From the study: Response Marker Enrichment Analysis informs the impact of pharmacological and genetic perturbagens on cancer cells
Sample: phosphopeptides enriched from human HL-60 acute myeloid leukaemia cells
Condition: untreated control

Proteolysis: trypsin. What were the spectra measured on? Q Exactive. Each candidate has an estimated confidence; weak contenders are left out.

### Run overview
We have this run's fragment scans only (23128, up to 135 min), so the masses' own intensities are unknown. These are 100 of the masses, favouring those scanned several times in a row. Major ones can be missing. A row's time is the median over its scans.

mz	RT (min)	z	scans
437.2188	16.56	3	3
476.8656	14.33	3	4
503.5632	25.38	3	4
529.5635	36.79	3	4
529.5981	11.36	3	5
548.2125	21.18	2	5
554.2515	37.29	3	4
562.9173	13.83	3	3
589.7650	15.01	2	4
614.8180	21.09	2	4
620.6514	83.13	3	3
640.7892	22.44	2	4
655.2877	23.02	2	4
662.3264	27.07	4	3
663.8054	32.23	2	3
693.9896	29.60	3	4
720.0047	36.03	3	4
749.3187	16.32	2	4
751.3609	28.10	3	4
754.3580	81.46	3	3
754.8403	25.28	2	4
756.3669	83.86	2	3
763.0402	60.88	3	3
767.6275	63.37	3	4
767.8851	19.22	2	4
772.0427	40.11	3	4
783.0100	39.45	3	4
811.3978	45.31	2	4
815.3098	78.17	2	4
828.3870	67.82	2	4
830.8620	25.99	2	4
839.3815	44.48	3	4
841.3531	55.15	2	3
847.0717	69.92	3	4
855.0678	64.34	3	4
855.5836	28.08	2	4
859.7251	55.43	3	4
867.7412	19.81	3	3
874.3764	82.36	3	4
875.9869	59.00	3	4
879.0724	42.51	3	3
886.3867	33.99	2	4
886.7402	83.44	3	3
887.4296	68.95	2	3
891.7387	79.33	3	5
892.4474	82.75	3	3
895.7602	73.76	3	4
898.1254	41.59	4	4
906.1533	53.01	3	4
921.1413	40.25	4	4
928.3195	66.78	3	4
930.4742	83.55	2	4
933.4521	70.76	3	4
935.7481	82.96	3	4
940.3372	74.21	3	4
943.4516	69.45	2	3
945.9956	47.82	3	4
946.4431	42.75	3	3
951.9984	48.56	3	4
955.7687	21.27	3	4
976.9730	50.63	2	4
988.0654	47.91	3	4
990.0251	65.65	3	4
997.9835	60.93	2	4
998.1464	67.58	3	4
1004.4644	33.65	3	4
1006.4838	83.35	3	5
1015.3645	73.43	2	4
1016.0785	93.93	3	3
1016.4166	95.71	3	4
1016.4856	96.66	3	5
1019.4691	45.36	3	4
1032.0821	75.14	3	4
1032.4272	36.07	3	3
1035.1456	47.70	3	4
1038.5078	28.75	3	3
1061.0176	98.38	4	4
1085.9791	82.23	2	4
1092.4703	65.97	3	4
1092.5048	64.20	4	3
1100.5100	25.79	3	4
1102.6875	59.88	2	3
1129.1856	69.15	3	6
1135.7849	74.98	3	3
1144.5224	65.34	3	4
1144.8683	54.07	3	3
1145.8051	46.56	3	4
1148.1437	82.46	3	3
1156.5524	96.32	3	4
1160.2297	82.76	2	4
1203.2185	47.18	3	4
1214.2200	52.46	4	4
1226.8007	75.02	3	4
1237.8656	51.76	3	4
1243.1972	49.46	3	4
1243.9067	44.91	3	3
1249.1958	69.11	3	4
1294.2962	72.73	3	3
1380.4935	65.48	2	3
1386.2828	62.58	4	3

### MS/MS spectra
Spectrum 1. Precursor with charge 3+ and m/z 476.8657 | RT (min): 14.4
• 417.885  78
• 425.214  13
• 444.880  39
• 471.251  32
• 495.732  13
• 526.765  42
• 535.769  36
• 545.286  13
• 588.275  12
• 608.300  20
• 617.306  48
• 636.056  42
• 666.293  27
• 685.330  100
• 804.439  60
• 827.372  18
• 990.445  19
Proposed sequence: RRS[+79.9663]PS[+79.9663]PYYSR
Estimated probability: 0.90
Protein: Transformer-2 protein homolog beta (TRA2B, P62995) (or a close relative)
Fragment assignments: 425.214 = y3; 588.275 = y4; 685.330 = y5

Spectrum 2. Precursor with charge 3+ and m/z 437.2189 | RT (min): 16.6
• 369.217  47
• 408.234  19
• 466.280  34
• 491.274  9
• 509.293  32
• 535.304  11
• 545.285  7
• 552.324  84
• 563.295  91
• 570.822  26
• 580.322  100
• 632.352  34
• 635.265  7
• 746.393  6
Proposed sequence: APRPSAPS[+79.9663]PPPR
Estimated probability: 0.99
Protein: LysM and putative peptidoglycan-binding domain-containing protein 2 (LYSMD2, Q8IV50)
Fragment assignments: 369.217 = y3; 466.280 = y4; 509.293 = b5; 580.322 = b6; 535.304 = y5-H3PO4; 632.352 = y6-H3PO4; 570.822 = y11-H3PO4 2+; 491.274 = b5-H2O; 563.295 = b6-NH3; 746.393 = b8-H3PO4; 552.324 = a6

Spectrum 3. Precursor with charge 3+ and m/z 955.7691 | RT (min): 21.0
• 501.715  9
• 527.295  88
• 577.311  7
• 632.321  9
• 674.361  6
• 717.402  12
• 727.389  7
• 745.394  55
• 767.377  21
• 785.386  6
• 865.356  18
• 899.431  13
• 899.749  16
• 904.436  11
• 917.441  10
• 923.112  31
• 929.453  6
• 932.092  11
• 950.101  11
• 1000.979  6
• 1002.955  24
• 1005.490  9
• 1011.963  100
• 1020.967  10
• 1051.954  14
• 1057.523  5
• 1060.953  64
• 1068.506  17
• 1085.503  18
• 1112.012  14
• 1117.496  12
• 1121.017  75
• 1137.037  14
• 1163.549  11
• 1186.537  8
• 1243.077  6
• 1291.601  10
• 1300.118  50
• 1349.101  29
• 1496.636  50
Proposed sequence: APPQTHLPSGASSGTGSASATHGGGS[+79.9663]PPGTR
Estimated probability: 0.90
Protein: Large proline-rich protein BAG6 (BAG6, P46379)
Fragment assignments: 527.295 = y5; 865.356 = y9; 501.715 = y10 2+; 1060.953 = y24 2+; 1117.496 = y25 2+; 1349.101 = y29 2+; 932.092 = y30 3+; 632.321 = b6; 745.394 = b7; 1057.523 = b11; 767.377 = b17 2+; 1000.979 = b22 2+; 904.436 = y10-H3PO4; 1005.490 = y11-H3PO4; 1163.549 = y13-H3PO4; 1011.963 = y24-H3PO4 2+; 1051.954 = y24-H2O 2+; 1068.506 = y25-H3PO4 2+; 1137.037 = y26-H3PO4 2+; 1300.118 = y29-H3PO4 2+; 727.389 = b7-H2O; 1020.967 = b23-NH3 2+; 1121.017 = b26-H3PO4 2+; 717.402 = a7; 923.112 = p-H3PO4 3+; 950.101 = p-NH3 3+; 577.311 = internal-PQTHL; 674.361 = internal-PPQTHL

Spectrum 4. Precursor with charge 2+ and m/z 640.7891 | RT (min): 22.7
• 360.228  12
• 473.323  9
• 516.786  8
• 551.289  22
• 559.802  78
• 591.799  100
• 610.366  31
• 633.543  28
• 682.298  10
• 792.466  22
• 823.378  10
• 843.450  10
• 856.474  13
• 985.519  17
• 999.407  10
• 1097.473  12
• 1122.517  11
Proposed sequence: S[+79.9663]QEM[+15.9949]VHLVNK
Estimated probability: 0.90
Protein: CD44 antigen (CD44, P16070)
Fragment assignments: 360.228 = y3; 610.366 = y5; 856.474 = y7; 985.519 = y8; 823.378 = b7-H3PO4; 591.799 = p-H3PO4 2+

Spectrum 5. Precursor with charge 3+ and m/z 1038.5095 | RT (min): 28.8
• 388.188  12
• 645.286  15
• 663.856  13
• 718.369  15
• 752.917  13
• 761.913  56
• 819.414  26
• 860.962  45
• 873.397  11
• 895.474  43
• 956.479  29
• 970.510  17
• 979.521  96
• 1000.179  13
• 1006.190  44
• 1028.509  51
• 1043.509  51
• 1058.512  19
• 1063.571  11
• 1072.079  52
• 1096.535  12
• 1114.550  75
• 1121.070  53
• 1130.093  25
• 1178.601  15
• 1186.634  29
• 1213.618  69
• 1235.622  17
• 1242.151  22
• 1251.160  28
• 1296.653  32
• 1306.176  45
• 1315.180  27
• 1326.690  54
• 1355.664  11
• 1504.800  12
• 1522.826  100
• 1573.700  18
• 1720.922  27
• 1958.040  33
Proposed sequence: STAQQELDGKPAS[+79.9663]PTPVIVASHTANKEEK
Estimated probability: 0.99
Protein: Coatomer subunit beta' (COPB2, P35606)
Fragment assignments: 718.369 = y6; 819.414 = y7; 956.479 = y8; 1043.509 = y9; 1114.550 = y10; 1213.618 = y11; 1326.690 = y12; 663.856 = y12 2+; 1522.826 = y14; 761.913 = y14 2+; 1720.922 = y16; 860.962 = y16 2+; 1028.509 = y19 2+; 1121.070 = y21 2+; 388.188 = b4; 645.286 = b6; 873.397 = b8; 1058.512 = b10; 1096.535 = y10-H2O; 1504.800 = y14-H2O; 752.917 = y14-H2O 2+; 895.474 = y17-H3PO4 2+; 1958.040 = y19-H3PO4; 979.521 = y19-H3PO4 2+; 1072.079 = y21-H3PO4 2+; 1573.700 = b15-H2O; 1306.176 = b26-H3PO4 2+

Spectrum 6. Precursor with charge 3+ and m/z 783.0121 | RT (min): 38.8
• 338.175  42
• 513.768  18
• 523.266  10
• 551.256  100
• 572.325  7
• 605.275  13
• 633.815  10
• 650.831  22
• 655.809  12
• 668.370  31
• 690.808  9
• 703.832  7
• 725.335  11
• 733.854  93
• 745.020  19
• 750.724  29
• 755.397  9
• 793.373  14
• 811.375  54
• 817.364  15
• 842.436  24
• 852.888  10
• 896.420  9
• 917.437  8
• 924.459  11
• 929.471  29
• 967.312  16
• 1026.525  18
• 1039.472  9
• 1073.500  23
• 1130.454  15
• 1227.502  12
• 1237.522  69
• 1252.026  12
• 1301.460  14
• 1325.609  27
Proposed sequence: HQDGLPYIDDS[+79.9663]PSSSPHLSSK
Estimated probability: 0.90
Protein: Breakpoint cluster region protein (BCR, P11274)
Fragment assignments: 668.370 = y6; 755.397 = y7; 842.436 = y8; 929.471 = y9; 1026.525 = y10; 513.768 = y10 2+; 551.256 = b5; 811.375 = b7; 924.459 = b8; 1039.472 = b9; 1325.609 = y13-H3PO4; 793.373 = b7-H2O; 523.266 = a5

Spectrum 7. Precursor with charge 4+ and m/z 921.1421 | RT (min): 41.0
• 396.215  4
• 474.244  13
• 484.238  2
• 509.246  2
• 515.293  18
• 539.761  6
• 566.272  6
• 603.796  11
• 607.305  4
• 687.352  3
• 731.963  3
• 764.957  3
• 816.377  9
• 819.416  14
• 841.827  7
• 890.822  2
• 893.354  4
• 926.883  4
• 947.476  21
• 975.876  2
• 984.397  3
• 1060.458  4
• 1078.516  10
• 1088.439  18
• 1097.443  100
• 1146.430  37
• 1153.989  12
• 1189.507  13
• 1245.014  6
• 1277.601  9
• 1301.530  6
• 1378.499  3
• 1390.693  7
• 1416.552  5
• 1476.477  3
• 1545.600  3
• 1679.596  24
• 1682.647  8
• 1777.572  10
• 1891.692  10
Proposed sequence: M[+15.9949]LPHAPGVQMQAIPEDAVHEDS[+79.9663]GDEDGEDPDKR
Estimated probability: 0.98
Protein: Histone deacetylase 2 (HDAC2, Q92769)
Fragment assignments: 515.293 = y4; 816.377 = y7; 1060.458 = y9; 890.822 = y15 2+; 975.876 = y17 2+; 1146.430 = y20 2+; 566.272 = b5; 819.416 = b8; 947.476 = b9; 474.244 = b9 2+; 1078.516 = b10; 539.761 = b10 2+; 603.796 = b11 2+; 1277.601 = b12; 1390.693 = b13; 1301.530 = y12-H3PO4; 1416.552 = y13-H3PO4; 1545.600 = y14-H3PO4; 1682.647 = y15-H3PO4; 841.827 = y15-H3PO4 2+; 926.883 = y17-H3PO4 2+; 984.397 = y18-H3PO4 2+; 1097.443 = y20-H3PO4 2+; 1153.989 = y21-H3PO4 2+; 1189.507 = y22-H3PO4 2+; 687.352 = b13-NH3 2+; 1245.014 = b23-H2O 2+

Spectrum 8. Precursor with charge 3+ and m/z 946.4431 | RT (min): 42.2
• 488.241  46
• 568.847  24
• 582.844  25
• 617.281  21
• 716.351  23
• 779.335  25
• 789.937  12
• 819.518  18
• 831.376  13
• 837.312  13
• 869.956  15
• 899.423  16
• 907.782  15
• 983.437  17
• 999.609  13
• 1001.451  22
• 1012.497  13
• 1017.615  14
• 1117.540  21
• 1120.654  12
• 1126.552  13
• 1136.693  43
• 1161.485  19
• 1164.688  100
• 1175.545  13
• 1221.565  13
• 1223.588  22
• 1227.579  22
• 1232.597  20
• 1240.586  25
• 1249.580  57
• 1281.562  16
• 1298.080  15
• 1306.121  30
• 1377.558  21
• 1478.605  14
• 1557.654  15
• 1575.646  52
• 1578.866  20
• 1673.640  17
Proposed sequence: KLGPGRPLPTFPTSEC[+57.0215]TS[+79.9663]DVEPDTR
Estimated probability: 0.90
Competing matches: KLGPGRPLPTFPTSEC[+57.0215]T[+79.9663]SDVEPDTR (confidence 0.10)
Same sequence; the site is what is uncertain.
Protein: ATP-dependent RNA helicase DDX54 (DDX54, Q8TDD1)
Fragment assignments for the first candidate: 488.241 = y4; 617.281 = y5; 716.351 = y6; 831.376 = y7; 1673.640 = y14; 837.312 = y14 2+; 819.518 = b8; 1017.615 = b10; 1164.688 = b11; 582.844 = b11 2+; 1578.866 = b15; 789.937 = b15 2+; 869.956 = b16 2+; 1175.545 = b21 2+; 1281.562 = b23 2+; 1001.451 = y9-H3PO4; 1161.485 = y10-H3PO4; 1377.558 = y12-H3PO4; 1478.605 = y13-H3PO4; 1575.646 = y14-H3PO4; 1249.580 = y23-H3PO4 2+; 1306.121 = y24-H3PO4 2+; 999.609 = b10-H2O; 1012.497 = b19-H3PO4 2+; 1126.552 = b21-H3PO4 2+; 1232.597 = b23-H3PO4 2+; 1136.693 = a11

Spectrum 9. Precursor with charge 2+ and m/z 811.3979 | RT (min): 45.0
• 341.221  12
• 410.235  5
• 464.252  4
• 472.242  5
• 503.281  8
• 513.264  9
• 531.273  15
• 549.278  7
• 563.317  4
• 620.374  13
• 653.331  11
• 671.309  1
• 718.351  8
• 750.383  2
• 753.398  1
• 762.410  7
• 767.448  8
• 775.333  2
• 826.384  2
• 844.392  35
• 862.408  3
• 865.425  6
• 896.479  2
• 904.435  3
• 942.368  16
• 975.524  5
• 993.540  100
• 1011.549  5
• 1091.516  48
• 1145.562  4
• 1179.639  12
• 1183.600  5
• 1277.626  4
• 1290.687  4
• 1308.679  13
Proposed sequence: SKESVPEFPLS[+79.9663]PPK
Estimated probability: 0.99
Protein: Stathmin (STMN1, P16949)
Fragment assignments: 341.221 = y3; 718.351 = y6; 865.425 = y7; 1091.516 = y9; 1277.626 = y11; 531.273 = b5; 904.435 = b8; 410.235 = y4-H3PO4; 620.374 = y6-H3PO4; 767.448 = y7-H3PO4; 896.479 = y8-H3PO4; 993.540 = y9-H3PO4; 1179.639 = y11-H3PO4; 1308.679 = y12-H3PO4; 513.264 = b5-H2O; 549.278 = b10-NH3 2+; 1183.600 = b11-H3PO4; 503.281 = a5; 762.410 = p-H3PO4 2+

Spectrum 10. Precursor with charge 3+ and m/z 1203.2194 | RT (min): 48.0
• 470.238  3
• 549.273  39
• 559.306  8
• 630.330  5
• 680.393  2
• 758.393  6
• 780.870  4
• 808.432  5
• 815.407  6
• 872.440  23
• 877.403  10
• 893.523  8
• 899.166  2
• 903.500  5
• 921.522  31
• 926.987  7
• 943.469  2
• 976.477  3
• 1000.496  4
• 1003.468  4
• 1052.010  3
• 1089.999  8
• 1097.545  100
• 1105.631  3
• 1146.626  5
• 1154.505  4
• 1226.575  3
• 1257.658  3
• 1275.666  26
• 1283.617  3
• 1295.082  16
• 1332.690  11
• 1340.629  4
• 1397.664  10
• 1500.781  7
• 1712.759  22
Proposed sequence: ESPRPLQLPGAEGPAIS[+79.9663]DGEEGGGEPGAGGGAAGAAGAGR
Estimated probability: 0.99
Protein: La-related protein 1 (LARP1, Q6PKG0)
Fragment assignments: 559.306 = y7; 630.330 = y8; 758.393 = y10; 815.407 = y11; 872.440 = y12; 943.469 = y13; 1000.496 = y14; 1097.545 = y15; 549.273 = y15 2+; 1226.575 = y16; 1283.617 = y17; 1340.629 = y18; 1397.664 = y19; 1712.759 = y22; 470.238 = b4; 808.432 = b7; 921.522 = b8; 1146.626 = b11; 1275.666 = b12; 1332.690 = b13; 1500.781 = b15; 1295.082 = y32-H3PO4 2+; 903.500 = b8-H2O; 1257.658 = b12-H2O; 1154.505 = b23-NH3 2+; 893.523 = a8

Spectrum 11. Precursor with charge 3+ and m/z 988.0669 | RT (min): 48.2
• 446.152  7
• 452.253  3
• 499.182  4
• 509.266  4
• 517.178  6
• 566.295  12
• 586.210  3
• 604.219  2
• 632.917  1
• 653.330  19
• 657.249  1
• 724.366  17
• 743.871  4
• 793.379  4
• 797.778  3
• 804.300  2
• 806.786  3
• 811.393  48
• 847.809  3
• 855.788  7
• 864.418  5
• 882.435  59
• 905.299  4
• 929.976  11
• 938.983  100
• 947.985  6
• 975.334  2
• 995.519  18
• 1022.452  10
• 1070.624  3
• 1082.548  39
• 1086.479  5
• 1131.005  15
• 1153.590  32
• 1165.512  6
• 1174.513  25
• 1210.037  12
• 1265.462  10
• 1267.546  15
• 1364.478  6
Proposed sequence: DSQDASAEQS[+79.9663]DHDDEVASLASASGGFGTK
Estimated probability: 0.99
Protein: Enhancer of mRNA-decapping protein 4 (EDC4, Q6P2E9)
Fragment assignments: 452.253 = y4; 509.266 = y5; 566.295 = y6; 653.330 = y7; 724.366 = y8; 811.393 = y9; 882.435 = y10; 995.519 = y11; 1082.548 = y12; 1153.590 = y13; 446.152 = b4; 604.219 = b6; 804.300 = b8; 855.788 = b15 2+; 905.299 = b16 2+; 793.379 = y9-H2O; 864.418 = y10-H2O; 1131.005 = y23-H3PO4 2+; 1174.513 = y24-H3PO4 2+; 1210.037 = y25-H3PO4 2+; 1267.546 = y26-H3PO4 2+; 499.182 = b5-H2O; 586.210 = b6-H2O; 657.249 = b7-H2O; 806.786 = b15-H3PO4 2+; 975.334 = b18-H2O 2+

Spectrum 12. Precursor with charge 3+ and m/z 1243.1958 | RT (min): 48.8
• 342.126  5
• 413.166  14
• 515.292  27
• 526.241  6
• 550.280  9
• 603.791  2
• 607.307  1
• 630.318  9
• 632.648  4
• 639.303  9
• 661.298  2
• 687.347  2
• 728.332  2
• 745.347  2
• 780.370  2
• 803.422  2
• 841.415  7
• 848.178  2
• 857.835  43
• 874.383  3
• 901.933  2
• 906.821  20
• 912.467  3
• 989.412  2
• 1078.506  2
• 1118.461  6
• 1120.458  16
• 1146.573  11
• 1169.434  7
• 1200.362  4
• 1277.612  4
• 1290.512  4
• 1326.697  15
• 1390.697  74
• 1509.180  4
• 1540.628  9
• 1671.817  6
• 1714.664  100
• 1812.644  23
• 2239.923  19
Proposed sequence: MLPHAPGVQM[+15.9949]QAIPEDAIPEES[+79.9663]GDEDEDDPDKR
Estimated probability: 0.90
Protein: Histone deacetylase 1 (HDAC1, Q13547)
Fragment assignments: 515.292 = y4; 630.318 = y5; 745.347 = y6; 874.383 = y7; 989.412 = y8; 1118.461 = y9; 1290.512 = y11; 1812.644 = y15; 906.821 = y15 2+; 1169.434 = y20 2+; 550.280 = b5; 803.422 = b8; 1078.506 = b10; 603.791 = b11 2+; 1277.612 = b12; 639.303 = b12 2+; 1390.697 = b13; 901.933 = b17 2+; 728.332 = y6-NH3; 1714.664 = y15-H3PO4; 857.835 = y15-H3PO4 2+; 2239.923 = y20-H3PO4; 1120.458 = y20-H3PO4 2+; 1326.697 = b13-CH4SO; 687.347 = b13-NH3 2+; 1540.628 = b28-H2O 2+; 413.166 = internal-PEDA

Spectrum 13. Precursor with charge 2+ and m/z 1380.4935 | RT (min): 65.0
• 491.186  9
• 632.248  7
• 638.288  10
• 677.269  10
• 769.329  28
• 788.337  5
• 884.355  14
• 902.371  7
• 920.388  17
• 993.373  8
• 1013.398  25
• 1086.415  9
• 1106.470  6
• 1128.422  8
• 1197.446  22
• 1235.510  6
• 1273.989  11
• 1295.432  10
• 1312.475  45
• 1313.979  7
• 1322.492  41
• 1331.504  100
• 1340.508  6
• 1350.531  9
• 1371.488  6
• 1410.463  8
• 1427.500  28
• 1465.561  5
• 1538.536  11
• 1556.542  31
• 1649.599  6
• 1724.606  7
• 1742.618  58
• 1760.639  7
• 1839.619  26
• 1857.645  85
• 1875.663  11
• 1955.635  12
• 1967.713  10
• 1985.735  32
Proposed sequence: DFNNWKDWEDDS[+79.9663]DEDMSNFDR
Estimated probability: 0.99
Protein: Prostaglandin E synthase 3 (PTGES3, Q15185)
Fragment assignments: 638.288 = y5; 769.329 = y6; 884.355 = y7; 1013.398 = y8; 1128.422 = y9; 1295.432 = y10; 1410.463 = y11; 1955.635 = y15; 491.186 = b4; 677.269 = b5; 920.388 = b7; 1106.470 = b8; 1235.510 = b9; 1350.531 = b10; 1465.561 = b11; 1197.446 = y10-H3PO4; 1312.475 = y11-H3PO4; 1427.500 = y12-H3PO4; 1556.542 = y13-H3PO4; 1742.618 = y14-H3PO4; 1857.645 = y15-H3PO4; 1985.735 = y16-H3PO4; 993.373 = y16-H3PO4 2+; 1086.415 = y17-H3PO4 2+; 1273.989 = y20-H3PO4 2+; 1313.979 = y20-H2O 2+; 788.337 = b6-NH3; 902.371 = b7-H2O; 1649.599 = b13-H3PO4; 1331.504 = p-H3PO4 2+; 1371.488 = p-H2O 2+

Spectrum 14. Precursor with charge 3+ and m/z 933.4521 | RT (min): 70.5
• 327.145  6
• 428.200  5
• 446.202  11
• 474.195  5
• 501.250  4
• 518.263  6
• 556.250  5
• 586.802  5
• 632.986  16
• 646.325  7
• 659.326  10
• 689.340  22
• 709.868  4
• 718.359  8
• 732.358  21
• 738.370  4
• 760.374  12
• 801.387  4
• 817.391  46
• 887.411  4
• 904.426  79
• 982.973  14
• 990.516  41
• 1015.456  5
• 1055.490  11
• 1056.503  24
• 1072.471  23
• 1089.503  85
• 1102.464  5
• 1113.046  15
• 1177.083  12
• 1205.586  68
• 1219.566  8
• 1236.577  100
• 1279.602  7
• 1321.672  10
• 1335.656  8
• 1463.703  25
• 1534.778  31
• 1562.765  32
Proposed sequence: SGPFGQIFRPDNFVFGQSGAGNNWAK
Estimated probability: 0.99
Protein: Tubulin beta chain (TUBB, P07437) (or a close relative)
Fragment assignments: 518.263 = y4; 689.340 = y6; 760.374 = y7; 817.391 = y8; 904.426 = y9; 1089.503 = y11; 1236.577 = y12; 1335.656 = y13; 982.973 = y18 2+; 1056.503 = y19 2+; 1113.046 = y20 2+; 1177.083 = y21 2+; 1205.586 = y22 2+; 446.202 = b5; 990.516 = b9; 1463.703 = b13; 732.358 = b13 2+; 1562.765 = b14; 1055.490 = b20 2+; 501.250 = y4-NH3; 887.411 = y9-NH3; 1015.456 = y10-NH3; 1072.471 = y11-NH3; 1219.566 = y12-NH3; 659.326 = y13-H2O 2+; 428.200 = b5-H2O; 556.250 = b6-H2O; 1534.778 = a14; 474.195 = internal-PDNF

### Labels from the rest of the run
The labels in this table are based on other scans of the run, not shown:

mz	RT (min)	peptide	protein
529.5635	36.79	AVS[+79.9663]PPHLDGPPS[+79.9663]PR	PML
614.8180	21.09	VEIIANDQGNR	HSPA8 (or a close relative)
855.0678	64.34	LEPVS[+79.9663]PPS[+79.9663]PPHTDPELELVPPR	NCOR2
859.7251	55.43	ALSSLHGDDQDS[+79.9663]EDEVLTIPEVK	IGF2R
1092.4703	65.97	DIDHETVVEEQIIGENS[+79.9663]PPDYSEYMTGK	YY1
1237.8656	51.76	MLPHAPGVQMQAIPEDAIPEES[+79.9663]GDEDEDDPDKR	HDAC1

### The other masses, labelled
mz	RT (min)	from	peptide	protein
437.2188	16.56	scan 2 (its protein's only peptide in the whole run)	APRPSAPS[+79.9663]PPPR	LYSMD2 (rests on one peptide)
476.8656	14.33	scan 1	RRS[+79.9663]PS[+79.9663]PYYSR	TRA2B (or a close relative)
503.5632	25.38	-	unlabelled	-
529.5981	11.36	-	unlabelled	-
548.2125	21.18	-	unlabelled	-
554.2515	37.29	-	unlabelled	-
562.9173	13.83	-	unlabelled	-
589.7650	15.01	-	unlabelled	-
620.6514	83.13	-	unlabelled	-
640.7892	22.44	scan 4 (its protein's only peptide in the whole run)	S[+79.9663]QEM[+15.9949]VHLVNK	CD44 (rests on one peptide)
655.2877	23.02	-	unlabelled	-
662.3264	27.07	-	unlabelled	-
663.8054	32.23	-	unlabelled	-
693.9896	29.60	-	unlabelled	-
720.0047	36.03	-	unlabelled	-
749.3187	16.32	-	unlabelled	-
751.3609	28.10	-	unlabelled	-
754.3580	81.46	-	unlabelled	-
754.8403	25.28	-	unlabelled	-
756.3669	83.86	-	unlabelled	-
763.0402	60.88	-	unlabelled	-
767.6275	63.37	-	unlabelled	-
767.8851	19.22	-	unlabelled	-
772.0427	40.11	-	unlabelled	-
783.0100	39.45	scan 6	HQDGLPYIDDS[+79.9663]PSSSPHLSSK	BCR
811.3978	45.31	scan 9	SKESVPEFPLS[+79.9663]PPK	STMN1
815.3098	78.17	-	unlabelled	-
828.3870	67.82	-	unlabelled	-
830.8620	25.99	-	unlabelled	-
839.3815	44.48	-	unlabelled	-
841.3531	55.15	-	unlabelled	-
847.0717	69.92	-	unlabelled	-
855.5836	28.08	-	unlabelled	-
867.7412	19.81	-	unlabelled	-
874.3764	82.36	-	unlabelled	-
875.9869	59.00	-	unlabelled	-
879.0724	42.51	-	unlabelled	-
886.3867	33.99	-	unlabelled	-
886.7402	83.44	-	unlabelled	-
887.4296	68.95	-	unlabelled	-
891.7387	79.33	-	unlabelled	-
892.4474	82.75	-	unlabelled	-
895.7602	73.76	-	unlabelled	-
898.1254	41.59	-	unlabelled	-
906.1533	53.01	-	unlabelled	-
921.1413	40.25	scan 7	M[+15.9949]LPHAPGVQMQAIPEDAVHEDS[+79.9663]GDEDGEDPDKR	HDAC2
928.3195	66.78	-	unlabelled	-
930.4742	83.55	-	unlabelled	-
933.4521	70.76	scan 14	SGPFGQIFRPDNFVFGQSGAGNNWAK	TUBB (or a close relative)
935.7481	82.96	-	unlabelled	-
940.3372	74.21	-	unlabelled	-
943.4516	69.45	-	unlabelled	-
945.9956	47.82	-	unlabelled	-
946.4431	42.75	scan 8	KLGPGRPLPTFPTSEC[+57.0215]TS[+79.9663]DVEPDTR (site uncertain)	DDX54
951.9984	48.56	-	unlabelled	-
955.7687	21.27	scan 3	APPQTHLPSGASSGTGSASATHGGGS[+79.9663]PPGTR	BAG6
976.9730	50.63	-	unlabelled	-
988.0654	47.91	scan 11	DSQDASAEQS[+79.9663]DHDDEVASLASASGGFGTK	EDC4
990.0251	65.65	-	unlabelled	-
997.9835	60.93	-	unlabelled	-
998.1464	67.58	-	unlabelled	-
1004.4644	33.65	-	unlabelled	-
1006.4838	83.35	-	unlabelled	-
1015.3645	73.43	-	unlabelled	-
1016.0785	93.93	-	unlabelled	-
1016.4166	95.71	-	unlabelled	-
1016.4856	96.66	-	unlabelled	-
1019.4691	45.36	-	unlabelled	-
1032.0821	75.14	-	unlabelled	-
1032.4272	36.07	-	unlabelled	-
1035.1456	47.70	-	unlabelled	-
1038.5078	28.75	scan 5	STAQQELDGKPAS[+79.9663]PTPVIVASHTANKEEK	COPB2
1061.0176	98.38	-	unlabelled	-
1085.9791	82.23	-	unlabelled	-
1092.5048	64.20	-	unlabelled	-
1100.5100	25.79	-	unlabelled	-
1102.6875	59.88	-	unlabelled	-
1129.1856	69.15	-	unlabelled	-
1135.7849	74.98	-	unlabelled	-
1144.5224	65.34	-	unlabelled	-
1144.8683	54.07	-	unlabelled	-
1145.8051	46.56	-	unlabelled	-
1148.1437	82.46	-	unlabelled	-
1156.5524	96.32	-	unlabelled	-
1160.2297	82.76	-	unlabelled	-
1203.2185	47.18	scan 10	ESPRPLQLPGAEGPAIS[+79.9663]DGEEGGGEPGAGGGAAGAAGAGR	LARP1
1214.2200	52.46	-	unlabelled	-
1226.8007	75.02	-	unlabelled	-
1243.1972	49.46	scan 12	MLPHAPGVQM[+15.9949]QAIPEDAIPEES[+79.9663]GDEDEDDPDKR	HDAC1
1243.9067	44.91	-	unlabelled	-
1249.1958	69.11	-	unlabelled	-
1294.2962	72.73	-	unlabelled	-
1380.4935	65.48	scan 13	DFNNWKDWEDDS[+79.9663]DEDMSNFDR	PTGES3
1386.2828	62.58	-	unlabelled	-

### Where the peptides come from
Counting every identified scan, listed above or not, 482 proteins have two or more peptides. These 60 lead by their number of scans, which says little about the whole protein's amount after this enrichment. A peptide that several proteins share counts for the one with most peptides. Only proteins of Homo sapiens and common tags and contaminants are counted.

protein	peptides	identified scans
Nucleophosmin (NPM1, P06748)	16	128
Serine/arginine repetitive matrix protein 2 (SRRM2, Q9UQ35)	36	95
Prostaglandin E synthase 3 (PTGES3, Q15185)	6	57
Lymphocyte-specific protein 1 (LSP1, P33241)	5	48
Transcription intermediary factor 1-beta (TRIM28, Q13263)	9	45
Eukaryotic translation initiation factor 4E-binding protein 1 (EIF4EBP1, Q13541)	5	38
Stathmin (STMN1, P16949)	7	35
Serine/arginine repetitive matrix protein 1 (SRRM1, Q8IYB3)	13	29
Bcl-2-associated transcription factor 1 (BCLAF1, Q9NYF8)	9	27
Histone deacetylase 1 (HDAC1, Q13547)	2	27
La-related protein 1 (LARP1, Q6PKG0)	11	26
Coiled-coil domain-containing protein 86 (CCDC86, Q9H6F5)	8	26
Eukaryotic translation initiation factor 2 subunit 2 (EIF2S2, P20042)	3	26
Forkhead box protein K1 (FOXK1, P85037)	5	22
Heterogeneous nuclear ribonucleoprotein U (HNRNPU, Q00839)	8	21
Retinoblastoma-associated protein (RB1, P06400)	8	20
Chromosome alignment-maintaining phosphoprotein 1 (CHAMP1, Q96JM3)	7	20
DNA topoisomerase 2-beta (TOP2B, Q02880)	6	20
Poly(rC)-binding protein 1 (PCBP1, Q15365)	3	20
TP53-binding protein 1 (TP53BP1, Q12888)	11	19
Ataxin-2-like protein (ATXN2L, Q8WWM7)	7	19
Protein LSM14 homolog A (LSM14A, Q8ND56)	5	19
Reticulon-4 (RTN4, Q9NQC3)	3	19
Alpha-S1-casein (CSN1S1, P02662, Bos taurus), a common contaminant	3	19
Treacle protein (TCOF1, Q13428)	10	18
Rho guanine nucleotide exchange factor 2 (ARHGEF2, Q92974)	3	18
Eukaryotic translation initiation factor 3 subunit J (EIF3J, O75822)	2	18
DNA replication licensing factor MCM2 (MCM2, P49736)	7	17
mRNA-decapping enzyme 1A (DCP1A, Q9NPI6)	5	17
Leucine-rich repeat flightless-interacting protein 1 (LRRFIP1, Q32MZ4)	3	17
Methyl-CpG-binding domain protein 1 (MBD1, Q9UIS9)	3	17
Histone deacetylase 2 (HDAC2, Q92769)	2	17
Nectin-1 (NECTIN1, Q15223)	2	17
ATP-binding cassette sub-family F member 1 (ABCF1, Q8NE71)	6	16
WD repeat and HMG-box DNA-binding protein 1 (WDHD1, O75717)	5	16
Serine protease 1 (PRSS1, P00760, Bos taurus), a common contaminant	4	16
Enhancer of mRNA-decapping protein 4 (EDC4, Q6P2E9)	4	15
Histone H1.4 (H1-4, P10412)	3	15
Lamina-associated polypeptide 2, isoform alpha (TMPO, P42166)	3	15
Mitochondrial import receptor subunit TOM70 (TOMM70, O94826)	2	15
Protein PML (PML, P29590)	8	14
PML-RARA-regulated adapter molecule 1 (PRAM1, Q96QH2)	8	14
Ubiquitin-associated protein 2-like (UBAP2L, Q14157)	6	14
Nuclear receptor corepressor 2 (NCOR2, Q9Y618)	6	14
AT-rich interactive domain-containing protein 1A (ARID1A, O14497)	5	14
Nuclear ubiquitous casein and cyclin-dependent kinase substrate 1 (NUCKS1, Q9H1E3)	4	14
Elongation factor 1-delta (EEF1D, P29692)	3	14
Heat shock cognate 71 kDa protein (HSPA8, P11142)	6	13
Isoform 2 of Band 4.1-like protein 3 (EPB41L3, Q9Y2J2-2) (or a close relative)	6	13
182 kDa tankyrase-1-binding protein (TNKS1BP1, Q9C0C2)	9	12
Thyroid hormone receptor-associated protein 3 (THRAP3, Q9Y2W1)	6	12
Interferon regulatory factor 2-binding protein 2 (IRF2BP2, Q7Z5L9)	5	12
Microtubule-associated protein 4 (MAP4, P27816)	5	12
Alpha-S2-casein (CSN1S2, P02663, Bos taurus), a common contaminant	5	12
Extended synaptotagmin-2 (ESYT2, A0FGR8)	3	12
Rho guanine nucleotide exchange factor 6 (ARHGEF6, Q15052)	3	12
BCL11 transcription factor A (BCL11A, Q9H165)	6	11
Protein SON (SON, P18583)	6	11
Microtubule-associated protein 1S (MAP1S, Q66K74)	5	11
Alpha-enolase (ENO1, P06733)	5	11